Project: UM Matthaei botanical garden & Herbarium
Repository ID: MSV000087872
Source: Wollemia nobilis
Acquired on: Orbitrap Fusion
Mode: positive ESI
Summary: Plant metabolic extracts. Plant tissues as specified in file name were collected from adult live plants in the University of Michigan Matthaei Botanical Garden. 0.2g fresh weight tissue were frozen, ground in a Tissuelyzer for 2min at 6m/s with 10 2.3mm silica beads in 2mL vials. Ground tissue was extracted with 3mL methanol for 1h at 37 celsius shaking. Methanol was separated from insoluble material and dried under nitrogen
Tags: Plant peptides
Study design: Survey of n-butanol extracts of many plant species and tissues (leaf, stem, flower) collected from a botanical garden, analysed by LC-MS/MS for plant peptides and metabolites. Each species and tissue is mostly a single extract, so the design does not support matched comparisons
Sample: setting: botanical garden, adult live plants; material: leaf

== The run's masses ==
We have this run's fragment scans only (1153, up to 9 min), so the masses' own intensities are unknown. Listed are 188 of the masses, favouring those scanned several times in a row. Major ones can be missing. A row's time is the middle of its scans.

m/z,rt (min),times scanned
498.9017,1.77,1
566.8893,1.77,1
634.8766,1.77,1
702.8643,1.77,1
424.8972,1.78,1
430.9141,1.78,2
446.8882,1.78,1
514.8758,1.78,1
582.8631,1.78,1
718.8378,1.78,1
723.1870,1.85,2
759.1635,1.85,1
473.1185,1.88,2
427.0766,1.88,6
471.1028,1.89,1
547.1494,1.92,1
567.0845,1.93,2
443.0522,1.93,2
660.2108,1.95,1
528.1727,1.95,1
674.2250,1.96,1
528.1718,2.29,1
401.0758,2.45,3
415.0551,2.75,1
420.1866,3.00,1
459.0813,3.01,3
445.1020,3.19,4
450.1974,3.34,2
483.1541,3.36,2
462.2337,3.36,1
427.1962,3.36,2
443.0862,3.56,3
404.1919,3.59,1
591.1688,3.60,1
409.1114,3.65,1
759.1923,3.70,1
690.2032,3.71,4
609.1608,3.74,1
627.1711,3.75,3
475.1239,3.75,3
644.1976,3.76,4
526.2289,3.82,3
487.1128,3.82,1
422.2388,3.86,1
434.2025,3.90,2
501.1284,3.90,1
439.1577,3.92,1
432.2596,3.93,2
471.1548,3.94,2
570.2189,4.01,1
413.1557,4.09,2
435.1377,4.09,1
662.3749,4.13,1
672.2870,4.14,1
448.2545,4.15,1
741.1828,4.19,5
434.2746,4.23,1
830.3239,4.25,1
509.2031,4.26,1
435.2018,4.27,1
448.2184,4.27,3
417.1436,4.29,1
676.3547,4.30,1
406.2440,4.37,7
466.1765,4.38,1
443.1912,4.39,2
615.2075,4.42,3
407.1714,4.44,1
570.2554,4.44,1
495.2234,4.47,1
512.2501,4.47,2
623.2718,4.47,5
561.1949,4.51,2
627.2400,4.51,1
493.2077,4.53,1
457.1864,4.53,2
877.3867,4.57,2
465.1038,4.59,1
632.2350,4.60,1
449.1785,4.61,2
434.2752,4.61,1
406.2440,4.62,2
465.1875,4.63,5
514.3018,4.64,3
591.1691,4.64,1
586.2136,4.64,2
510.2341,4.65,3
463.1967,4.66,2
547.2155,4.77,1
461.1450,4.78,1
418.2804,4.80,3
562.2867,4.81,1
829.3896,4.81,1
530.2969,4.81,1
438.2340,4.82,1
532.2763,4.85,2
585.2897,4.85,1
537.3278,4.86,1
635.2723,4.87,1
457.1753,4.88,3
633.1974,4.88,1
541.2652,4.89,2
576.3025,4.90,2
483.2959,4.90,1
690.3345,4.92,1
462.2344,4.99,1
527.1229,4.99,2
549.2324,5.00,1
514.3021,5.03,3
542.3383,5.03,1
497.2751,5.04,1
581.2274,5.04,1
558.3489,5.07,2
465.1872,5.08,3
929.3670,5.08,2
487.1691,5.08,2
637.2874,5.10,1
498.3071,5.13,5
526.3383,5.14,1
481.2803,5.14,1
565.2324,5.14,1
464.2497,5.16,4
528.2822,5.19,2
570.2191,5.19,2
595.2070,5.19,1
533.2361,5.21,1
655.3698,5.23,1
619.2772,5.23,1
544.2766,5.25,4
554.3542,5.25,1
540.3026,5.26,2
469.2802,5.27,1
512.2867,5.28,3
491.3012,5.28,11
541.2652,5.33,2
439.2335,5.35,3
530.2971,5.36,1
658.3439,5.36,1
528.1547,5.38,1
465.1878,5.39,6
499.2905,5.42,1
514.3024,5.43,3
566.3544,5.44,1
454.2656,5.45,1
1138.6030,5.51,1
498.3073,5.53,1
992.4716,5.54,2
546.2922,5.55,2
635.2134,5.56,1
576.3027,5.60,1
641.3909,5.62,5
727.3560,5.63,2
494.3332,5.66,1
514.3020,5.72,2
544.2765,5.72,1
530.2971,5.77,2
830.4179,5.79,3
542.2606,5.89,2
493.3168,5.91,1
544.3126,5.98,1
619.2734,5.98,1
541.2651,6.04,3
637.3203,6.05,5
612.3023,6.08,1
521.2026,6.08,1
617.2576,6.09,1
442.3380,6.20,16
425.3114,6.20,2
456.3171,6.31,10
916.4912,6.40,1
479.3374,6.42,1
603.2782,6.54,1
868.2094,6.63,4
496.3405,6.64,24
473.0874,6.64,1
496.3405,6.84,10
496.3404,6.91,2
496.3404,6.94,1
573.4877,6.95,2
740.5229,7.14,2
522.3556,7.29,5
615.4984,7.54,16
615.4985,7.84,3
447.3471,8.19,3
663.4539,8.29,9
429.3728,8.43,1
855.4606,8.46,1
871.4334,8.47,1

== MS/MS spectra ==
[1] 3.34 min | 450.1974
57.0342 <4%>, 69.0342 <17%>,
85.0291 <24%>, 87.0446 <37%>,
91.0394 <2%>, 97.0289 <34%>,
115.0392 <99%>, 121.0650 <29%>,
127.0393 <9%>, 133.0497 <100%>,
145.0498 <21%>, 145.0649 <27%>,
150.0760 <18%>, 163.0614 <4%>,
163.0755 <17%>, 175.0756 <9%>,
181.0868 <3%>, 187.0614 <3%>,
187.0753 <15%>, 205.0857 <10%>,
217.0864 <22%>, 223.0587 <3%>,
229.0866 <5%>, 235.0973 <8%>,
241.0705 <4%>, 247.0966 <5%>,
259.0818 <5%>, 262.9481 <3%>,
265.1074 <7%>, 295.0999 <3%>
[M+NH4]+ of C19H28O11: osmanthuside H, OCC1(O)COC(OCC2OC(OCCc3ccc(O)cc3)C(O)C(O)C2O)C1O, or an isomer much like it. (p = 0.92). Class: Phenols.
Peak formulas, by exact mass: 57.0342 = C3H5O+ | 69.0342 = C4H5O+ | 85.0291 = C4H5O2+ | 87.0446 = C4H7O2+ | 97.0289 = C5H5O2+ | 115.0392 = C5H7O3+ | 121.0650 = C8H9O+ | 127.0393 = C6H7O3+ | 133.0497 = C5H9O4+ | 145.0498 = C6H9O4+ | 145.0649 = C10H9O+ | 150.0760 = C5H12NO4+ | 163.0755 = C10H11O2+ | 175.0756 = C11H11O2+ | 187.0753 = C12H11O2+ | 205.0857 = C12H13O3+ | 217.0864 = C13H13O3+ | 229.0866 = C14H13O3+ | 235.0973 = C13H15O4+ | 241.0705 = C11H13O6+ | 247.0966 = C14H15O4+ | 259.0818 = C11H15O7+

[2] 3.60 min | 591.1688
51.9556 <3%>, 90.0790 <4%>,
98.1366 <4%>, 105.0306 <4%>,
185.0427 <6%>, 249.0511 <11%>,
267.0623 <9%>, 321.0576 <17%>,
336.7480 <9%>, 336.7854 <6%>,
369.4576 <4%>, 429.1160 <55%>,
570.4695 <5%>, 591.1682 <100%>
Tentatively O=C(OCc1ccccc1)c1c(OC2OC(CO)C(O)C(O)C2O)cccc1OC1OC(CO)C(O)C(O)C1O or a related isomer (C26H32O14, [M+Na]+). (p = 0.51). Class: Organooxygen compounds.
Peak formulas, by exact mass: 105.0306 = C5H6NaO+ | 185.0427 = C6H10NaO5+ | 267.0623 = C14H12NaO4+ | 321.0576 = C13H14NaO8+ | 429.1160 = C20H22NaO9+ | 591.1682 = C26H32NaO14+ precursor
Ranked candidates for C26H32O14 [M+Na]+: O=C(OCc1ccccc1)c1c(OC2OC(CO)C(O)C(O)C2O)cccc1OC1OC(CO)C(O)C(O)C1O: 0.12 | O=C(OCc1ccccc1)c1cccc(OC2OC(CO)C(O)C(O)C2O)c1OC1OC(CO)C(O)C(O)C1O: 0.11 | not listed: 0.77

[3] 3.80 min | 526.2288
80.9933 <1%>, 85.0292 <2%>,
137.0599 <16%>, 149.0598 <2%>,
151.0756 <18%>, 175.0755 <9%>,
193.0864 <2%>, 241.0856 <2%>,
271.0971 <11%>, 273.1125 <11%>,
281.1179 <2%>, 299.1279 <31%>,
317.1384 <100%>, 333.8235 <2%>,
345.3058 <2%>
Tentatively 4,7'-Epoxy-3'-methoxy-4',5,9,9'-lignanetetrol 9'-glucoside, COc1cc(C2Oc3c(O)cc(CCCO)cc3C2COC2OC(CO)C(O)C(O)C2O)ccc1O or a related isomer (C25H32O11, [M+NH4]+). (p = 0.52). Class: 2-arylbenzofuran flavonoids.
Peak formulas, by exact mass: 137.0599 = C8H9O2+ | 151.0756 = C9H11O2+ | 175.0755 = C11H11O2+ | 271.0971 = C16H15O4+ | 273.1125 = C16H17O4+ | 299.1279 = C18H19O4+ | 317.1384 = C18H21O5+
Ranked candidates for C25H32O11 [M+NH4]+: 4,7'-Epoxy-3'-methoxy-4',5,9,9'-lignanetetrol 9'-glucoside, COc1cc(C2Oc3c(O)cc(CCCO)cc3C2COC2OC(CO)C(O)C(O)C2O)ccc1O: 0.28 | Massonianoside D, COc1cc(C2Oc3c(O)cc(CCCO)cc3C2CO)ccc1OC1OC(CO)C(O)C(O)C1O: 0.04 | not listed: 0.68

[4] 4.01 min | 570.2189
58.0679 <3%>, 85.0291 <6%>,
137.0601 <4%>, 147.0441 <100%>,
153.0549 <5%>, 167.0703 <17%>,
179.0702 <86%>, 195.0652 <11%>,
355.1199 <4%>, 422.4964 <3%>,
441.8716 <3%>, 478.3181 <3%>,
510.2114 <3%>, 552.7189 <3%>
C26H32O13, seen as [M+NH4]+. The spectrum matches Prinsepiol-4-O-Beta-D-Glucopyranoside, COc1cc(C2OCC3(O)C(c4ccc(OC5OC(CO)C(O)C(O)C5O)c(OC)c4)OCC23O)ccc1O (MSI level 2). Stereochemistry is not determined. Compound class: Lignans, neolignans and related compounds > Lignan glycosides.
Peak formulas, by exact mass: 85.0291 = C4H5O2+ | 137.0601 = C8H9O2+ | 147.0441 = C9H7O2+ | 153.0549 = C8H9O3+ | 167.0703 = C9H11O3+ | 179.0702 = C10H11O3+ | 195.0652 = C10H11O4+

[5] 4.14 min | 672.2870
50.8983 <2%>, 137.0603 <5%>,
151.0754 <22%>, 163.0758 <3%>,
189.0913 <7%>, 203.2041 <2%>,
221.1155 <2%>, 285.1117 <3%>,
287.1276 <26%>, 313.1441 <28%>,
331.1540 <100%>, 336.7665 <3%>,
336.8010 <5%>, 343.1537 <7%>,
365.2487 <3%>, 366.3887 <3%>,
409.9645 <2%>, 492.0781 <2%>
Tentatively COc1cc(C2Oc3c(OC)cc(CCCO)cc3C2COC2OC(COC3OCC(O)(CO)C3O)C(O)C(O)C2O)ccc1O or a related isomer (C31H42O15, [M+NH4]+). (p = 0.52). Class: 2-arylbenzofuran flavonoids.
Peak formulas, by exact mass: 137.0603 = C8H9O2+ | 151.0754 = C9H11O2+ | 189.0913 = C12H13O2+ | 287.1276 = C17H19O4+ | 313.1441 = C19H21O4+ | 331.1540 = C19H23O5+ | 343.1537 = C20H23O5+
Ranked candidates for C31H42O15 [M+NH4]+: COc1cc(C2Oc3c(OC)cc(CCCO)cc3C2COC2OC(COC3OCC(O)(CO)C3O)C(O)C(O)C2O)ccc1O: 0.14 | COc1cc(C2Oc3c(OC)cc(CCCO)cc3C2CO)ccc1OC1OC(COC2OCC(O)(CO)C2O)C(O)C(O)C1O: 0.04 | not listed: 0.82

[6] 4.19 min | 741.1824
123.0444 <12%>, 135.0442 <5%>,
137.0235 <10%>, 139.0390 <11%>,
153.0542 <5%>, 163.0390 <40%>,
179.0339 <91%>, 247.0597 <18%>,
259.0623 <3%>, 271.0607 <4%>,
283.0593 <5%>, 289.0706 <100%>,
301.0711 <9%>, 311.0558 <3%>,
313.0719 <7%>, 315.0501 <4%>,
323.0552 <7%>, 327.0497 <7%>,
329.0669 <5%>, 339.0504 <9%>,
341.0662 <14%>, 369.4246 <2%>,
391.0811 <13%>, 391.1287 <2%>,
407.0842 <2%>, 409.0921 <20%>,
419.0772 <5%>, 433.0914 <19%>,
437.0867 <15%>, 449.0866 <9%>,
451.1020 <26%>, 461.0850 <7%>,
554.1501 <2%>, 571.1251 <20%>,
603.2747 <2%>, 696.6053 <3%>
[M+H]+ of C39H32O15, probably cinchonain IIa, O=C1CC(c2ccc(O)c(O)c2)c2c(cc(O)c3c2OC(c2ccc(O)c(O)c2)C(O)C3c2c(O)cc(O)c3c2OC(c2ccc(O)c(O)c2)C(O)C3)O1. (p = 0.75). Class: Flavonoids.
Peak formulas, by exact mass: 123.0444 = C7H7O2+ | 135.0442 = C8H7O2+ | 137.0235 = C7H5O3+ | 139.0390 = C7H7O3+ | 153.0542 = C8H9O3+ | 163.0390 = C9H7O3+ | 179.0339 = C9H7O4+ | 247.0597 = C13H11O5+ | 289.0706 = C15H13O6+ (*c1c(O)cc(O)c2c1OC(c1ccc(O)c(O)c1)C(O)C2) | 301.0711 = C16H13O6+ | 313.0719 = C17H13O6+ | 315.0501 = C16H11O7+ | 323.0552 = C18H11O6+ | 327.0497 = C17H11O7+ | 329.0669 = C17H13O7+ | 339.0504 = C18H11O7+ | 341.0662 = C18H13O7+ | 391.0811 = C22H15O7+ | 409.0921 = C22H17O8+ | 419.0772 = C23H15O8+ | 433.0914 = C24H17O8+ | 437.0867 = C23H17O9+ | 449.0866 = C24H17O9+ | 451.1020 = C24H19O9+ | 571.1251 = C31H23O11+
Ranked candidates for C39H32O15 [M+H]+: cinchonain IIa, O=C1CC(c2ccc(O)c(O)c2)c2c(cc(O)c3c2OC(c2ccc(O)c(O)c2)C(O)C3c2c(O)cc(O)c3c2OC(c2ccc(O)c(O)c2)C(O)C3)O1: 0.75 | not listed: 0.25

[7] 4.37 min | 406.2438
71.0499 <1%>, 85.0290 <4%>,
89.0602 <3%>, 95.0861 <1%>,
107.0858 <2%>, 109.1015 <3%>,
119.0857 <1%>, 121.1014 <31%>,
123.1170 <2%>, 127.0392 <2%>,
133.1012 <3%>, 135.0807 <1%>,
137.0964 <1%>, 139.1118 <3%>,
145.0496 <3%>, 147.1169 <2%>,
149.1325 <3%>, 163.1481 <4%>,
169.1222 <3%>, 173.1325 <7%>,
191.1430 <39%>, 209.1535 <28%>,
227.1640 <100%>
C19H36NO8+; most likely C19H32O8 as [M+NH4]+. No structure assigned. (p = 0.99).
Peak formulas, by exact mass: 85.0290 = C4H5O2+ | 121.1014 = C9H13+ | 163.1481 = C12H19+ | 173.1325 = C13H17+ | 191.1430 = C13H19O+ | 209.1535 = C13H21O2+ | 227.1640 = C13H23O3+

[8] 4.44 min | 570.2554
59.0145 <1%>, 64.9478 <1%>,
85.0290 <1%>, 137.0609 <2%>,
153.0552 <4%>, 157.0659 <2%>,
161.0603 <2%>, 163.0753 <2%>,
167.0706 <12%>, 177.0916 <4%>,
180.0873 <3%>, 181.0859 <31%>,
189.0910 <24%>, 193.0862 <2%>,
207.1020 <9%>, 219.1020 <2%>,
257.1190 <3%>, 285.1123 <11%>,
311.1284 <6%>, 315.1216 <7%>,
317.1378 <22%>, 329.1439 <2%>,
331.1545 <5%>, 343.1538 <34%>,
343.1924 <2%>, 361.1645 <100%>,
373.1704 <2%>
Tentatively COc1cc(C2Oc3c(OC)cc(CCCO)cc3C2COC2OC(CO)C(O)C(O)C2O)cc(OC)c1O or a related isomer (C27H36O12, [M+NH4]+). (p = 0.52). Class: 2-arylbenzofuran flavonoids.
Peak formulas, by exact mass: 167.0706 = C9H11O3+ | 181.0859 = C10H13O3+ | 189.0910 = C12H13O2+ | 207.1020 = C12H15O3+ | 285.1123 = C17H17O4+ | 311.1284 = C19H19O4+ | 317.1378 = C18H21O5+ | 331.1545 = C19H23O5+ | 343.1538 = C20H23O5+ | 361.1645 = C20H25O6+

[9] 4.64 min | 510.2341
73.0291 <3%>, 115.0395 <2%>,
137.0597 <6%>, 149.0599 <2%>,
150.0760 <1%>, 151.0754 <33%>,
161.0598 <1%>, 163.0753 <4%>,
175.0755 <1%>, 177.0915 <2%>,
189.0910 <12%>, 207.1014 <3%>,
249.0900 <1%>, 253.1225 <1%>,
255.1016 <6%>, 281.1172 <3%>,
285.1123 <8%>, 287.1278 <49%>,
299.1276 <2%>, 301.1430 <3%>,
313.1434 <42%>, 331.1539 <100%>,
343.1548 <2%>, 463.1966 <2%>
Tentatively COc1cc(C2Oc3c(OC)cc(CCCO)cc3C2COC2OCC(O)C(O)C2O)ccc1O or a related isomer (C25H32O10, [M+NH4]+). (p = 0.52). Class: 2-arylbenzofuran flavonoids.
Peak formulas, by exact mass: 137.0597 = C8H9O2+ | 151.0754 = C9H11O2+ | 163.0753 = C10H11O2+ | 189.0910 = C12H13O2+ | 255.1016 = C16H15O3+ | 285.1123 = C17H17O4+ | 287.1278 = C17H19O4+ | 313.1434 = C19H21O4+ | 331.1539 = C19H23O5+
Ranked candidates for C25H32O10 [M+NH4]+: COc1cc(C2Oc3c(OC)cc(CCCO)cc3C2COC2OCC(O)C(O)C2O)ccc1O: 0.09 | COc1cc(C2Oc3c(OC)cc(CCCO)cc3C2COC2OC(CO)C(O)C2O)ccc1O: 0.03 | not listed: 0.88

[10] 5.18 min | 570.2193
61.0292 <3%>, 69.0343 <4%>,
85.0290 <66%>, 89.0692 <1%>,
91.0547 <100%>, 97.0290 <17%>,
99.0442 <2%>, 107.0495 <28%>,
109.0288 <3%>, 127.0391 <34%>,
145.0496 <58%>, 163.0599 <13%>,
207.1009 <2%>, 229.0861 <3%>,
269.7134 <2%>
Tentatively O=C(OCc1ccccc1)c1ccccc1OC1OC(COC2OC(CO)C(O)C(O)C2O)C(O)C(O)C1O or a related isomer (C26H32O13, [M+NH4]+). (p = 0.52).
Peak formulas, by exact mass: 69.0343 = C4H5O+ | 85.0290 = C4H5O2+ | 91.0547 = C7H7+ | 97.0290 = C5H5O2+ | 107.0495 = C7H7O+ | 127.0391 = C6H7O3+ | 145.0496 = C6H9O4+ | 163.0599 = C6H11O5+
Ranked candidates for C26H32O13 [M+NH4]+: O=C(OCc1ccccc1)c1ccccc1OC1OC(COC2OC(CO)C(O)C(O)C2O)C(O)C(O)C1O: 0.18 | not listed: 0.82

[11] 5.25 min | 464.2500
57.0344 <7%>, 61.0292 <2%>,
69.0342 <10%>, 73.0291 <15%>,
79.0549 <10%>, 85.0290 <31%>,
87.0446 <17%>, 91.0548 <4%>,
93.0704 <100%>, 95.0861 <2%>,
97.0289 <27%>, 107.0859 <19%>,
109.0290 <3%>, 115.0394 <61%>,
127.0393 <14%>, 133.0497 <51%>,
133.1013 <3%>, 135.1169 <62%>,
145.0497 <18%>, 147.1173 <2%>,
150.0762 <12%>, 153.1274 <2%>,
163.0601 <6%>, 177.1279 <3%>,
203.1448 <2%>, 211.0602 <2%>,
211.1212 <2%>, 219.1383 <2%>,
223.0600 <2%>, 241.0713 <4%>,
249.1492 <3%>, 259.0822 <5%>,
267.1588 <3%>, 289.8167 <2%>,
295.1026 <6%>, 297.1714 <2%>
C21H34O10, [M+NH4]+, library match (level 2). SMILES CC1(C)C2CC=C(COC3OC(COC4OCC(O)(CO)C4O)C(O)C(O)C3O)C1C2 Ambiguous: [(1S,5R)-6,6-Dimethylbicyclo[3.1.1]hept-2-en-2-yl]methyl 6-O-alpha-L-arabinopyranosyl-beta-D-glucopyranoside (CC1(C)C2CC=C(COC3OC(COC4OCC(O)C(O)C4O)C(O)C(O)C3O)C1C2) fits too. Belongs to Prenol lipids.
Peak formulas, by exact mass: 69.0342 = C4H5O+ | 79.0549 = C6H7+ | 85.0290 = C4H5O2+ | 87.0446 = C4H7O2+ | 93.0704 = C7H9+ | 97.0289 = C5H5O2+ | 107.0859 = C8H11+ | 115.0394 = C5H7O3+ | 127.0393 = C6H7O3+ | 133.0497 = C5H9O4+ | 135.1169 = C10H15+ | 145.0497 = C6H9O4+ | 147.1173 = C11H15+ | 150.0762 = C5H12NO4+ | 153.1274 = C10H17O+ | 163.0601 = C6H11O5+ | 177.1279 = C12H17O+ | 241.0713 = C11H13O6+ | 249.1492 = C15H21O3+ | 259.0822 = C11H15O7+ | 267.1588 = C15H23O4+ | 295.1026 = C11H19O9+ | 297.1714 = C16H25O5+

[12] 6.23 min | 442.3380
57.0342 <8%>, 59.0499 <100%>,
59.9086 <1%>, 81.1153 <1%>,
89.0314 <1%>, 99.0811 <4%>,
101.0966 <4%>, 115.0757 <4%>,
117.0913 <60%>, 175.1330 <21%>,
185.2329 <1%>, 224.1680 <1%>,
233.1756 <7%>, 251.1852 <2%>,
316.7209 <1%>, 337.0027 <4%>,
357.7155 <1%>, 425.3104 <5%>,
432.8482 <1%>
[M+NH4]+ of C21H44O8, probably PPG (7), CC(O)COC(C)COC(C)COC(C)COC(C)COC(C)COC(C)CO. (p = 0.86). Class: Organooxygen compounds.
Peak formulas, by exact mass: 57.0342 = C3H5O+ | 59.0499 = C3H7O+ | 115.0757 = C6H11O2+ | 117.0913 = C6H13O2+ | 175.1330 = C9H19O3+ | 233.1756 = C12H25O4+ | 425.3104 = C21H45O8+ loss of NH3
Ranked candidates for C21H44O8 [M+NH4]+: PPG (7), CC(O)COC(C)COC(C)COC(C)COC(C)COC(C)COC(C)CO: 0.86 | CC(O)COCC(C)OCC(C)OCC(C)OCC(C)OCC(C)OCC(C)O: 0.03 | not listed: 0.11

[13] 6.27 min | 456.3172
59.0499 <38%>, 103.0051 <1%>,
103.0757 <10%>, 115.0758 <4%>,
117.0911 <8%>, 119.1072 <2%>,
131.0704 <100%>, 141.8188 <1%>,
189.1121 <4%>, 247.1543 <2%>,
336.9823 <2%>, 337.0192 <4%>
C21H46NO9+; most likely C21H42O9 as [M+NH4]+. No structure assigned. (p = 0.99). Class: Organooxygen compounds.
Peak formulas, by exact mass: 59.0499 = C3H7O+ | 103.0757 = C5H11O2+ | 115.0758 = C6H11O2+ | 117.0911 = C6H13O2+ | 131.0704 = C6H11O3+ | 189.1121 = C9H17O4+
Ranked candidates for C21H42O9 [M+NH4]+: CC(O)COC(C)COC(C)COC(C)COC(C)COC(C)COC(C)C(=O)O (in silico): 0.15 | CC(O)COC(C)COC(C)COC(C)COC(C)COC(C)COCCC(=O)O: 0.05 | not listed: 0.80

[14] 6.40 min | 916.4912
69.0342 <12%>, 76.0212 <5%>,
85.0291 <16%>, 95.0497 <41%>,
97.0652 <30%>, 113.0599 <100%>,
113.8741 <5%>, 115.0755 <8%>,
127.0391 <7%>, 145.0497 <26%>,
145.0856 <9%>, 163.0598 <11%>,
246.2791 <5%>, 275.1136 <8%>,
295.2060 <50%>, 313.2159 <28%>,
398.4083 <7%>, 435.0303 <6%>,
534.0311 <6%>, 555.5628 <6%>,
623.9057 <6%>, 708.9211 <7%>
Tentatively CC=C(C)C(=O)OC1CC2C(CC=C3CC(OC4CC(OC)C(OC5OC(COC6OC(CO)C(O)C(O)C6O)C(O)C(O)C5O)C(C)O4)CCC32C)C2(O)CCC(C(C)=O)C12C or a related isomer (C45H70O18, [M+NH4]+). (p = 0.61). Class: Steroids and steroid derivatives.
Peak formulas, by exact mass: 69.0342 = C4H5O+ | 85.0291 = C4H5O2+ | 95.0497 = C6H7O+ | 97.0652 = C6H9O+ | 113.0599 = C6H9O2+ | 115.0755 = C6H11O2+ | 127.0391 = C6H7O3+ | 145.0497 = C6H9O4+ | 145.0856 = C7H13O3+ | 163.0598 = C6H11O5+ | 275.1136 = C12H19O7+ | 295.2060 = C21H27O+ | 313.2159 = C21H29O2+

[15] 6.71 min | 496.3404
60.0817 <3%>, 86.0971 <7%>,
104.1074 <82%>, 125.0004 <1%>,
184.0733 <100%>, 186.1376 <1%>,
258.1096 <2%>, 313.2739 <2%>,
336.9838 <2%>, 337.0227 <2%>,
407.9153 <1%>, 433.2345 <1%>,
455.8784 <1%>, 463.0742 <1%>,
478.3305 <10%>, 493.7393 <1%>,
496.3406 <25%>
[M+H]+ of LPC 16:0, C24H50NO7P (rule-based lipid annotation).
Peak formulas, by exact mass: 86.0971 = C5H12N+ | 104.1074 = C5H14NO+ | 184.0733 = C5H15NO4P+ | 478.3305 = C24H49NO6P+ loss of H2O | 496.3406 = C24H51NO7P+ precursor

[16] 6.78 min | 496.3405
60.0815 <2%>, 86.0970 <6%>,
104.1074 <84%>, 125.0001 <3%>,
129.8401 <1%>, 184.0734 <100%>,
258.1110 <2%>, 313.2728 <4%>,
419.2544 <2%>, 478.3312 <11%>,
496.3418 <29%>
Fragments are those of a lysophosphatidylcholine. Mass fits LPC 16:0, C24H50NO7P, as [M+H]+. The spectrum gives chain length, not branching or attachment site.
Peak formulas, by exact mass: 86.0970 = C5H12N+ | 104.1074 = C5H14NO+ | 184.0734 = C5H15NO4P+ | 478.3312 = C24H49NO6P+ loss of H2O | 496.3418 = C24H51NO7P+ precursor

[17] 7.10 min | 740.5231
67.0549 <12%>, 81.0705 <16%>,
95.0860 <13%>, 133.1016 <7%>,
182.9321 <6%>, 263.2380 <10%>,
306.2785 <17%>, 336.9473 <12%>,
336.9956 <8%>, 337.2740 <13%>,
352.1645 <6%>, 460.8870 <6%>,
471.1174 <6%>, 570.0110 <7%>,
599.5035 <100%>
Level 3: PE 36:4 | C41H74NO8P | [M+H]+. Sum composition; the individual chains are not resolved.
Peak formulas, by exact mass: 67.0549 = C5H7+ | 81.0705 = C6H9+ | 95.0860 = C7H11+ | 133.1016 = C10H13+ | 182.9321 = C2O8P+ | 263.2380 = C18H31O+ | 306.2785 = C20H36NO+ | 337.2740 = C21H37O3+ | 599.5035 = C39H67O4+

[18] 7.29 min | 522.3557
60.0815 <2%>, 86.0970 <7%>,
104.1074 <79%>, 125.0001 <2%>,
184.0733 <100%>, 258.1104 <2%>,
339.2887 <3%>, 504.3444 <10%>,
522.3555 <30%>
Fragments are those of a lysophosphatidylcholine. Mass fits LPC 18:1, C26H52NO7P, as [M+H]+.
Peak formulas, by exact mass: 86.0970 = C5H12N+ | 104.1074 = C5H14NO+ | 184.0733 = C5H15NO4P+ | 504.3444 = C26H51NO6P+ loss of H2O | 522.3555 = C26H53NO7P+ precursor

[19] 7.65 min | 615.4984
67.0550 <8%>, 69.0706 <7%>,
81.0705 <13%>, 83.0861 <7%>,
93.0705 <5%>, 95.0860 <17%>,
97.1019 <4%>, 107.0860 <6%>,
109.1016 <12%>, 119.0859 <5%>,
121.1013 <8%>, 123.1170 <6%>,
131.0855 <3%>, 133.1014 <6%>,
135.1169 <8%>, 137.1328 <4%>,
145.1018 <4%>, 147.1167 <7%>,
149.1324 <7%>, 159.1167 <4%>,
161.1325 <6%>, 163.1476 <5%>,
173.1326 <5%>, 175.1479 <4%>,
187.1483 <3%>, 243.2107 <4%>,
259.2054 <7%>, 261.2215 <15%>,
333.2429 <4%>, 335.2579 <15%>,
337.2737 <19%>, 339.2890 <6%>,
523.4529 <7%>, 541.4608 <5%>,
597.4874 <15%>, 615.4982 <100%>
C39H67O5+; most likely C39H66O5 as [M+H]+. No structure assigned. (p = 0.96). Class: Glycerolipids.
Peak formulas, by exact mass: 67.0550 = C5H7+ | 69.0706 = C5H9+ | 81.0705 = C6H9+ | 83.0861 = C6H11+ | 93.0705 = C7H9+ | 95.0860 = C7H11+ | 97.1019 = C7H13+ | 107.0860 = C8H11+ | 109.1016 = C8H13+ | 119.0859 = C9H11+ | 121.1013 = C9H13+ | 123.1170 = C9H15+ | 131.0855 = C10H11+ | 133.1014 = C10H13+ | 135.1169 = C10H15+ | 137.1328 = C10H17+ | 145.1018 = C11H13+ | 147.1167 = C11H15+ | 149.1324 = C11H17+ | 159.1167 = C12H15+ | 161.1325 = C12H17+ | 163.1476 = C12H19+ | 173.1326 = C13H17+ | 175.1479 = C13H19+ | 187.1483 = C14H19+ | 243.2107 = C18H27+ | 259.2054 = C18H27O+ | 261.2215 = C18H29O+ | 333.2429 = C21H33O3+ | 335.2579 = C21H35O3+ | 337.2737 = C21H37O3+ | 339.2890 = C21H39O3+ | 523.4529 = C36H59O2+ loss of C3H8O3 | 541.4608 = C36H61O3+ loss of C3H6O2 | 597.4874 = C39H65O4+ loss of H2O | 615.4982 = C39H67O5+ precursor

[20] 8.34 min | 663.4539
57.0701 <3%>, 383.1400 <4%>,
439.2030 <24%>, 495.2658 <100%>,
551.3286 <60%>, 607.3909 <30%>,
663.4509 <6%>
C42H63O4P, seen as [M+H]+. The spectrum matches Tris(2,4-di-tert-butylphenyl)phosphate, CC(C)(C)c1ccc(OP(=O)(Oc2ccc(C(C)(C)C)cc2C(C)(C)C)Oc2ccc(C(C)(C)C)cc2C(C)(C)C)c(C(C)(C)C)c1 (MSI level 2). No standard was run, so an isomer is possible. Compound class: Organic phosphoric acids and derivatives.
Peak formulas, by exact mass: 383.1400 = C22H24O4P+ | 439.2030 = C26H32O4P+ | 495.2658 = C30H40O4P+ | 551.3286 = C34H48O4P+ | 607.3909 = C38H56O4P+ loss of C4H8 | 663.4509 = C42H64O4P+ precursor

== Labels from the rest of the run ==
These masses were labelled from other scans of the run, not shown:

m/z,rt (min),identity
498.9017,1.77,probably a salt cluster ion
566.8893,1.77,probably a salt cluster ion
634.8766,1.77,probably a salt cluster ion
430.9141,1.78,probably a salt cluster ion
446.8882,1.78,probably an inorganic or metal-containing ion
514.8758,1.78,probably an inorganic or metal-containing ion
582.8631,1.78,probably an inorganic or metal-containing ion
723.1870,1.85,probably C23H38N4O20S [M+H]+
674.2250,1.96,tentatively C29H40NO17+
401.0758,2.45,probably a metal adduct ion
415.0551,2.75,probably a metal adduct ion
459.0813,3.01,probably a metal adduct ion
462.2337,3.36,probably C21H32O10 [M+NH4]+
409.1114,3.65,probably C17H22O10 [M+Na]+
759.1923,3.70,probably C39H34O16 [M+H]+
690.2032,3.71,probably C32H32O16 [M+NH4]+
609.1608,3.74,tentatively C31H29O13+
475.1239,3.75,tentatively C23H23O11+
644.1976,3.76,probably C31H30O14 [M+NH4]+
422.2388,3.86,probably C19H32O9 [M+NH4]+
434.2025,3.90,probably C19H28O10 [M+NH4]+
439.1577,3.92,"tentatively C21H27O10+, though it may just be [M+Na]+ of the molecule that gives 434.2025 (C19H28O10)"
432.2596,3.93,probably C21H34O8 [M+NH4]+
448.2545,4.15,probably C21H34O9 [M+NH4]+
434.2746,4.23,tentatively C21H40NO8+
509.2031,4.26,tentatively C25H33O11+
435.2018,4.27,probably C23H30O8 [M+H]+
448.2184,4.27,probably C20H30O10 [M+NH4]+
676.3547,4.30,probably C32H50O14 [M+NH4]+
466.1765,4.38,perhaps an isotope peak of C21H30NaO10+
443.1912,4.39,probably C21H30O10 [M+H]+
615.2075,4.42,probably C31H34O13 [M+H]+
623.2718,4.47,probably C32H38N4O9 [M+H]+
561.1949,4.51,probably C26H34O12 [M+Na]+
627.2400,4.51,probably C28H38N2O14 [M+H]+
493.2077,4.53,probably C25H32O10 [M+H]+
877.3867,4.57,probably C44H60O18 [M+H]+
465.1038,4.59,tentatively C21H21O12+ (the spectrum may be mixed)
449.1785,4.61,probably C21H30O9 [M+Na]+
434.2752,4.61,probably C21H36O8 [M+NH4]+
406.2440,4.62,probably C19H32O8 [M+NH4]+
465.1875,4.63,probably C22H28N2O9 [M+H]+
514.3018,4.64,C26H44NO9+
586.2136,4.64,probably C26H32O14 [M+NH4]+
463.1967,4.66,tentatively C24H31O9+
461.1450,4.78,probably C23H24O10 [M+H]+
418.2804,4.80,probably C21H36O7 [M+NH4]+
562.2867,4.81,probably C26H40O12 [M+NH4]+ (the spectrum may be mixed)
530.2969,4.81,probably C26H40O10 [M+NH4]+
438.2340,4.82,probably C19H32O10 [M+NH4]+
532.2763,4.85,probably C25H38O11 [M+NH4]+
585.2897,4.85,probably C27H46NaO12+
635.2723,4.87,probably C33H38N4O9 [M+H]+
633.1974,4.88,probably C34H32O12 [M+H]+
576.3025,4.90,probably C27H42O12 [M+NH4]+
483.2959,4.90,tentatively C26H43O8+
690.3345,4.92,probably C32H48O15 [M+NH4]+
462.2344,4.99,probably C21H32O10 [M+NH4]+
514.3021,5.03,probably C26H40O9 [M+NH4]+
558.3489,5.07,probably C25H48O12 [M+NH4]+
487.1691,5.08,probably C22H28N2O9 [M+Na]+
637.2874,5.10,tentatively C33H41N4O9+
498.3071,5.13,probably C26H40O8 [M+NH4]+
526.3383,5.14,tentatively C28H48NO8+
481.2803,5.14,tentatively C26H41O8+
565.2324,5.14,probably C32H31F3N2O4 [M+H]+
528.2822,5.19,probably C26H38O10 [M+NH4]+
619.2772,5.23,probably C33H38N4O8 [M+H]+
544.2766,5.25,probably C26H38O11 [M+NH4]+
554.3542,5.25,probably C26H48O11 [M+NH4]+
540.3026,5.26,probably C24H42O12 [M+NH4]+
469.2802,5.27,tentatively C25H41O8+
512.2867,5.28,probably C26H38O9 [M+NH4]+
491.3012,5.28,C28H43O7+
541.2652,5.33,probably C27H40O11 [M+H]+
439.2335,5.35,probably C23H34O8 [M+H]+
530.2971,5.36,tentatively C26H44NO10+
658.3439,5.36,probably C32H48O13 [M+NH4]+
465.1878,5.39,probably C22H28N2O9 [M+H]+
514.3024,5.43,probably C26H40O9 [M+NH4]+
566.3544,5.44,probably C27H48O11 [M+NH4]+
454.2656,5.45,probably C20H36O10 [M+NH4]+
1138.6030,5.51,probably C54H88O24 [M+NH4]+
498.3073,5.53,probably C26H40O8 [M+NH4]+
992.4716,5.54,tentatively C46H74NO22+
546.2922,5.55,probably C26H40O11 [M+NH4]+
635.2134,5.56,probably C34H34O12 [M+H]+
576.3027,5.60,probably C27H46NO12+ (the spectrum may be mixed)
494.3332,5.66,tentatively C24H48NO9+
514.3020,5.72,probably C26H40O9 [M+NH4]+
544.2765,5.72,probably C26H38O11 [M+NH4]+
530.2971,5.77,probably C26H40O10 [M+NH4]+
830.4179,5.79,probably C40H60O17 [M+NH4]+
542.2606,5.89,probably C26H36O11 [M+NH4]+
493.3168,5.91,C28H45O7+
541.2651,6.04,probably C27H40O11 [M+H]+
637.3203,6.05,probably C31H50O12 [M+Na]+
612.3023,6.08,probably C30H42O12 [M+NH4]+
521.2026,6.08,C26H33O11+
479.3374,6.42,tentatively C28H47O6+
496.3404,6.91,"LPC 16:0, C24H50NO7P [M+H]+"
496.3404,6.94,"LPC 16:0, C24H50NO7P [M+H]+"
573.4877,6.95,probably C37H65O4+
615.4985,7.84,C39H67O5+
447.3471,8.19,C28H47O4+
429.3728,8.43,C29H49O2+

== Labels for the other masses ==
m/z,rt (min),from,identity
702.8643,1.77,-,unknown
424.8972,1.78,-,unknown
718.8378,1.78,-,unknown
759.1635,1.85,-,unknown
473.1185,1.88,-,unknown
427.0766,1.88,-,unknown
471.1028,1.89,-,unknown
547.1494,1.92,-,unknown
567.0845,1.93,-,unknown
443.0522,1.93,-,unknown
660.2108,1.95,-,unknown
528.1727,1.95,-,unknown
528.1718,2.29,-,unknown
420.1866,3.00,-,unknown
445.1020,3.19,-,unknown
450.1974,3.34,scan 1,"osmanthuside H or an isomer, C19H28O11 [M+NH4]+"
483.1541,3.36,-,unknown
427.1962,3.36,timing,probably [M+H-H2O]+ of the molecule that gives 462.2337 (C21H32O10)
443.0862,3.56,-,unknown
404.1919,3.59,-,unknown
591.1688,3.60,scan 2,"tentatively O=C(OCc1ccccc1)c1c(OC2OC(CO)C(O)C(O)C2O)cccc1OC1OC(CO)C(O)C(O)C1O or an isomer, C26H32O14 [M+Na]+"
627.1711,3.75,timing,probably [M+H]+ of the molecule that gives 644.1976 (C31H30O14)
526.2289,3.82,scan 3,"tentatively 4,7'-Epoxy-3'-methoxy-4',5,9,9'-lignanetetrol 9'-glucoside or an isomer, C25H32O11 [M+NH4]+"
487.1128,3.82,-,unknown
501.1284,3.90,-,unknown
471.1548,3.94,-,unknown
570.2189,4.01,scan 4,"putatively Prinsepiol-4-O-Beta-D-Glucopyranoside or an isomer, C26H32O13 [M+NH4]+"
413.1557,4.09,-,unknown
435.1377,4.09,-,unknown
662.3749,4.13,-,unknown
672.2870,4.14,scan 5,"tentatively COc1cc(C2Oc3c(OC)cc(CCCO)cc3C2COC2OC(COC3OCC(O)(CO)C3O)C(O)C(O)C2O)ccc1O or an isomer, C31H42O15 [M+NH4]+"
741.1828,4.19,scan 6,"likely cinchonain IIa, C39H32O15 [M+H]+"
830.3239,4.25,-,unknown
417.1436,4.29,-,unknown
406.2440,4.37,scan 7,probably C19H32O8 [M+NH4]+
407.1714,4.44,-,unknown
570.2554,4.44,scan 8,"tentatively COc1cc(C2Oc3c(OC)cc(CCCO)cc3C2COC2OC(CO)C(O)C(O)C2O)cc(OC)c1O or an isomer, C27H36O12 [M+NH4]+"
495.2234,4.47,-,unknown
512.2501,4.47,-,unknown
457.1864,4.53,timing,probably [M+H-2H2O]+ of the molecule that gives 493.2077 (C25H32O10)
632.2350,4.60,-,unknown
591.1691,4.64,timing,probably [M+Na]+ of the molecule that gives 586.2136 (C26H32O14)
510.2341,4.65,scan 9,"tentatively COc1cc(C2Oc3c(OC)cc(CCCO)cc3C2COC2OCC(O)C(O)C2O)ccc1O or an isomer, C25H32O10 [M+NH4]+"
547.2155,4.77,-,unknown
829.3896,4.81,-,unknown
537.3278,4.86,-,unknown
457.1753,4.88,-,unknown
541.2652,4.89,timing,probably [M+H-H2O]+ of the molecule that gives 576.3025 (C27H42O12)
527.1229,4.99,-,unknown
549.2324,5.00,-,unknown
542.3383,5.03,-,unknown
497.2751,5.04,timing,probably [M+H]+ of the molecule that gives 514.3021 (C26H40O9)
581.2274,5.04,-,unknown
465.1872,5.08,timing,probably [M+H]+ of the molecule that gives 487.1691 (C22H28N2O9)
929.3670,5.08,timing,probably [2M+H]+ of the molecule that gives 487.1691 (C22H28N2O9)
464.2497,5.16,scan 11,"putatively CC1(C)C2CC=C(COC3OC(COC4OCC(O)(CO)C4O)C(O)C(O)C3O)C1C2 or an isomer, C21H34O10 [M+NH4]+"
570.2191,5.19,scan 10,"tentatively O=C(OCc1ccccc1)c1ccccc1OC1OC(COC2OC(CO)C(O)C(O)C2O)C(O)C(O)C1O or an isomer, C26H32O13 [M+NH4]+"
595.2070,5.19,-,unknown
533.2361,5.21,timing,probably [M+Na]+ of the molecule that gives 528.2822 (C26H38O10)
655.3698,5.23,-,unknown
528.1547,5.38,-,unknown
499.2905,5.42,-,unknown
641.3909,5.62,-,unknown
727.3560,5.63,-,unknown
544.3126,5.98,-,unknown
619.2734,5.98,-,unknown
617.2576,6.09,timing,probably [M+Na]+ of the molecule that gives 612.3023 (C30H42O12)
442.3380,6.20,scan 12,"likely PPG (7), C21H44O8 [M+NH4]+, usually a lab contaminant"
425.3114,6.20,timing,"probably [M+H]+ of the molecule that gives 442.3380 (likely PPG (7)), usually a lab contaminant"
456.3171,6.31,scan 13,probably C21H42O9 [M+NH4]+
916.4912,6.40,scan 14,"tentatively CC=C(C)C(=O)OC1CC2C(CC=C3CC(OC4CC(OC)C(OC5OC(COC6OC(CO)C(O)C(O)C6O)C(O)C(O)C5O)C(C)O4)CCC32C)C2(O)CCC(C(C)=O)C12C or an isomer, C45H70O18 [M+NH4]+"
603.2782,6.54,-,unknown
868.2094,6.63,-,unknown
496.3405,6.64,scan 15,"LPC 16:0, C24H50NO7P [M+H]+"
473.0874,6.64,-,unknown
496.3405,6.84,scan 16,"LPC 16:0, C24H50NO7P [M+H]+"
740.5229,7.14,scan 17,"PE 36:4, C41H74NO8P [M+H]+"
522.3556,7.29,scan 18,"LPC 18:1, C26H52NO7P [M+H]+"
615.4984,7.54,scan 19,probably C39H66O5 [M+H]+
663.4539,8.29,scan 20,"putatively Tris(2,4-di-tert-butylphenyl)phosphate, C42H63O4P [M+H]+, usually a lab contaminant"
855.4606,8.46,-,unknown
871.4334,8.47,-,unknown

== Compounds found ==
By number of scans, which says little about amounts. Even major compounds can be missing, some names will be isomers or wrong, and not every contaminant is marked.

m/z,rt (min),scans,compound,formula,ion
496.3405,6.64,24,LPC 16:0,C24H50NO7P,[M+H]+
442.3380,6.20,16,"likely PPG (7), usually a lab contaminant",C21H44O8,[M+NH4]+
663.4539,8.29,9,"putatively Tris(2,4-di-tert-butylphenyl)phosphate, usually a lab contaminant",C42H63O4P,[M+H]+
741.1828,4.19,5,likely cinchonain IIa,C39H32O15,[M+H]+
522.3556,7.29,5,LPC 18:1,C26H52NO7P,[M+H]+
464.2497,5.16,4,putatively CC1(C)C2CC=C(COC3OC(COC4OCC(O)(CO)C4O)C(O)C(O)C3O)C1C2 or an isomer,C21H34O10,[M+NH4]+
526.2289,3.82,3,"tentatively 4,7'-Epoxy-3'-methoxy-4',5,9,9'-lignanetetrol 9'-glucoside or an isomer",C25H32O11,[M+NH4]+
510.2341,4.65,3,tentatively COc1cc(C2Oc3c(OC)cc(CCCO)cc3C2COC2OCC(O)C(O)C2O)ccc1O or an isomer,C25H32O10,[M+NH4]+
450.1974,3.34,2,osmanthuside H or an isomer,C19H28O11,[M+NH4]+
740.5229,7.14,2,PE 36:4,C41H74NO8P,[M+H]+
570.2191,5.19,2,tentatively O=C(OCc1ccccc1)c1ccccc1OC1OC(COC2OC(CO)C(O)C(O)C2O)C(O)C(O)C1O or an isomer,C26H32O13,[M+NH4]+
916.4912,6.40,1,tentatively CC=C(C)C(=O)OC1CC2C(CC=C3CC(OC4CC(OC)C(OC5OC(COC6OC(CO)C(O)C(O)C6O)C(O)C(O)C5O)C(C)O4)CCC32C)C2(O)CCC(C(C)=O)C12C or an isomer,C45H70O18,[M+NH4]+
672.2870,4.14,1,tentatively COc1cc(C2Oc3c(OC)cc(CCCO)cc3C2COC2OC(COC3OCC(O)(CO)C3O)C(O)C(O)C2O)ccc1O or an isomer,C31H42O15,[M+NH4]+
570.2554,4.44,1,tentatively COc1cc(C2Oc3c(OC)cc(CCCO)cc3C2COC2OC(CO)C(O)C(O)C2O)cc(OC)c1O or an isomer,C27H36O12,[M+NH4]+
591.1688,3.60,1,tentatively O=C(OCc1ccccc1)c1c(OC2OC(CO)C(O)C(O)C2O)cccc1OC1OC(CO)C(O)C(O)C1O or an isomer,C26H32O14,[M+Na]+
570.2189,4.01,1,putatively Prinsepiol-4-O-Beta-D-Glucopyranoside or an isomer,C26H32O13,[M+NH4]+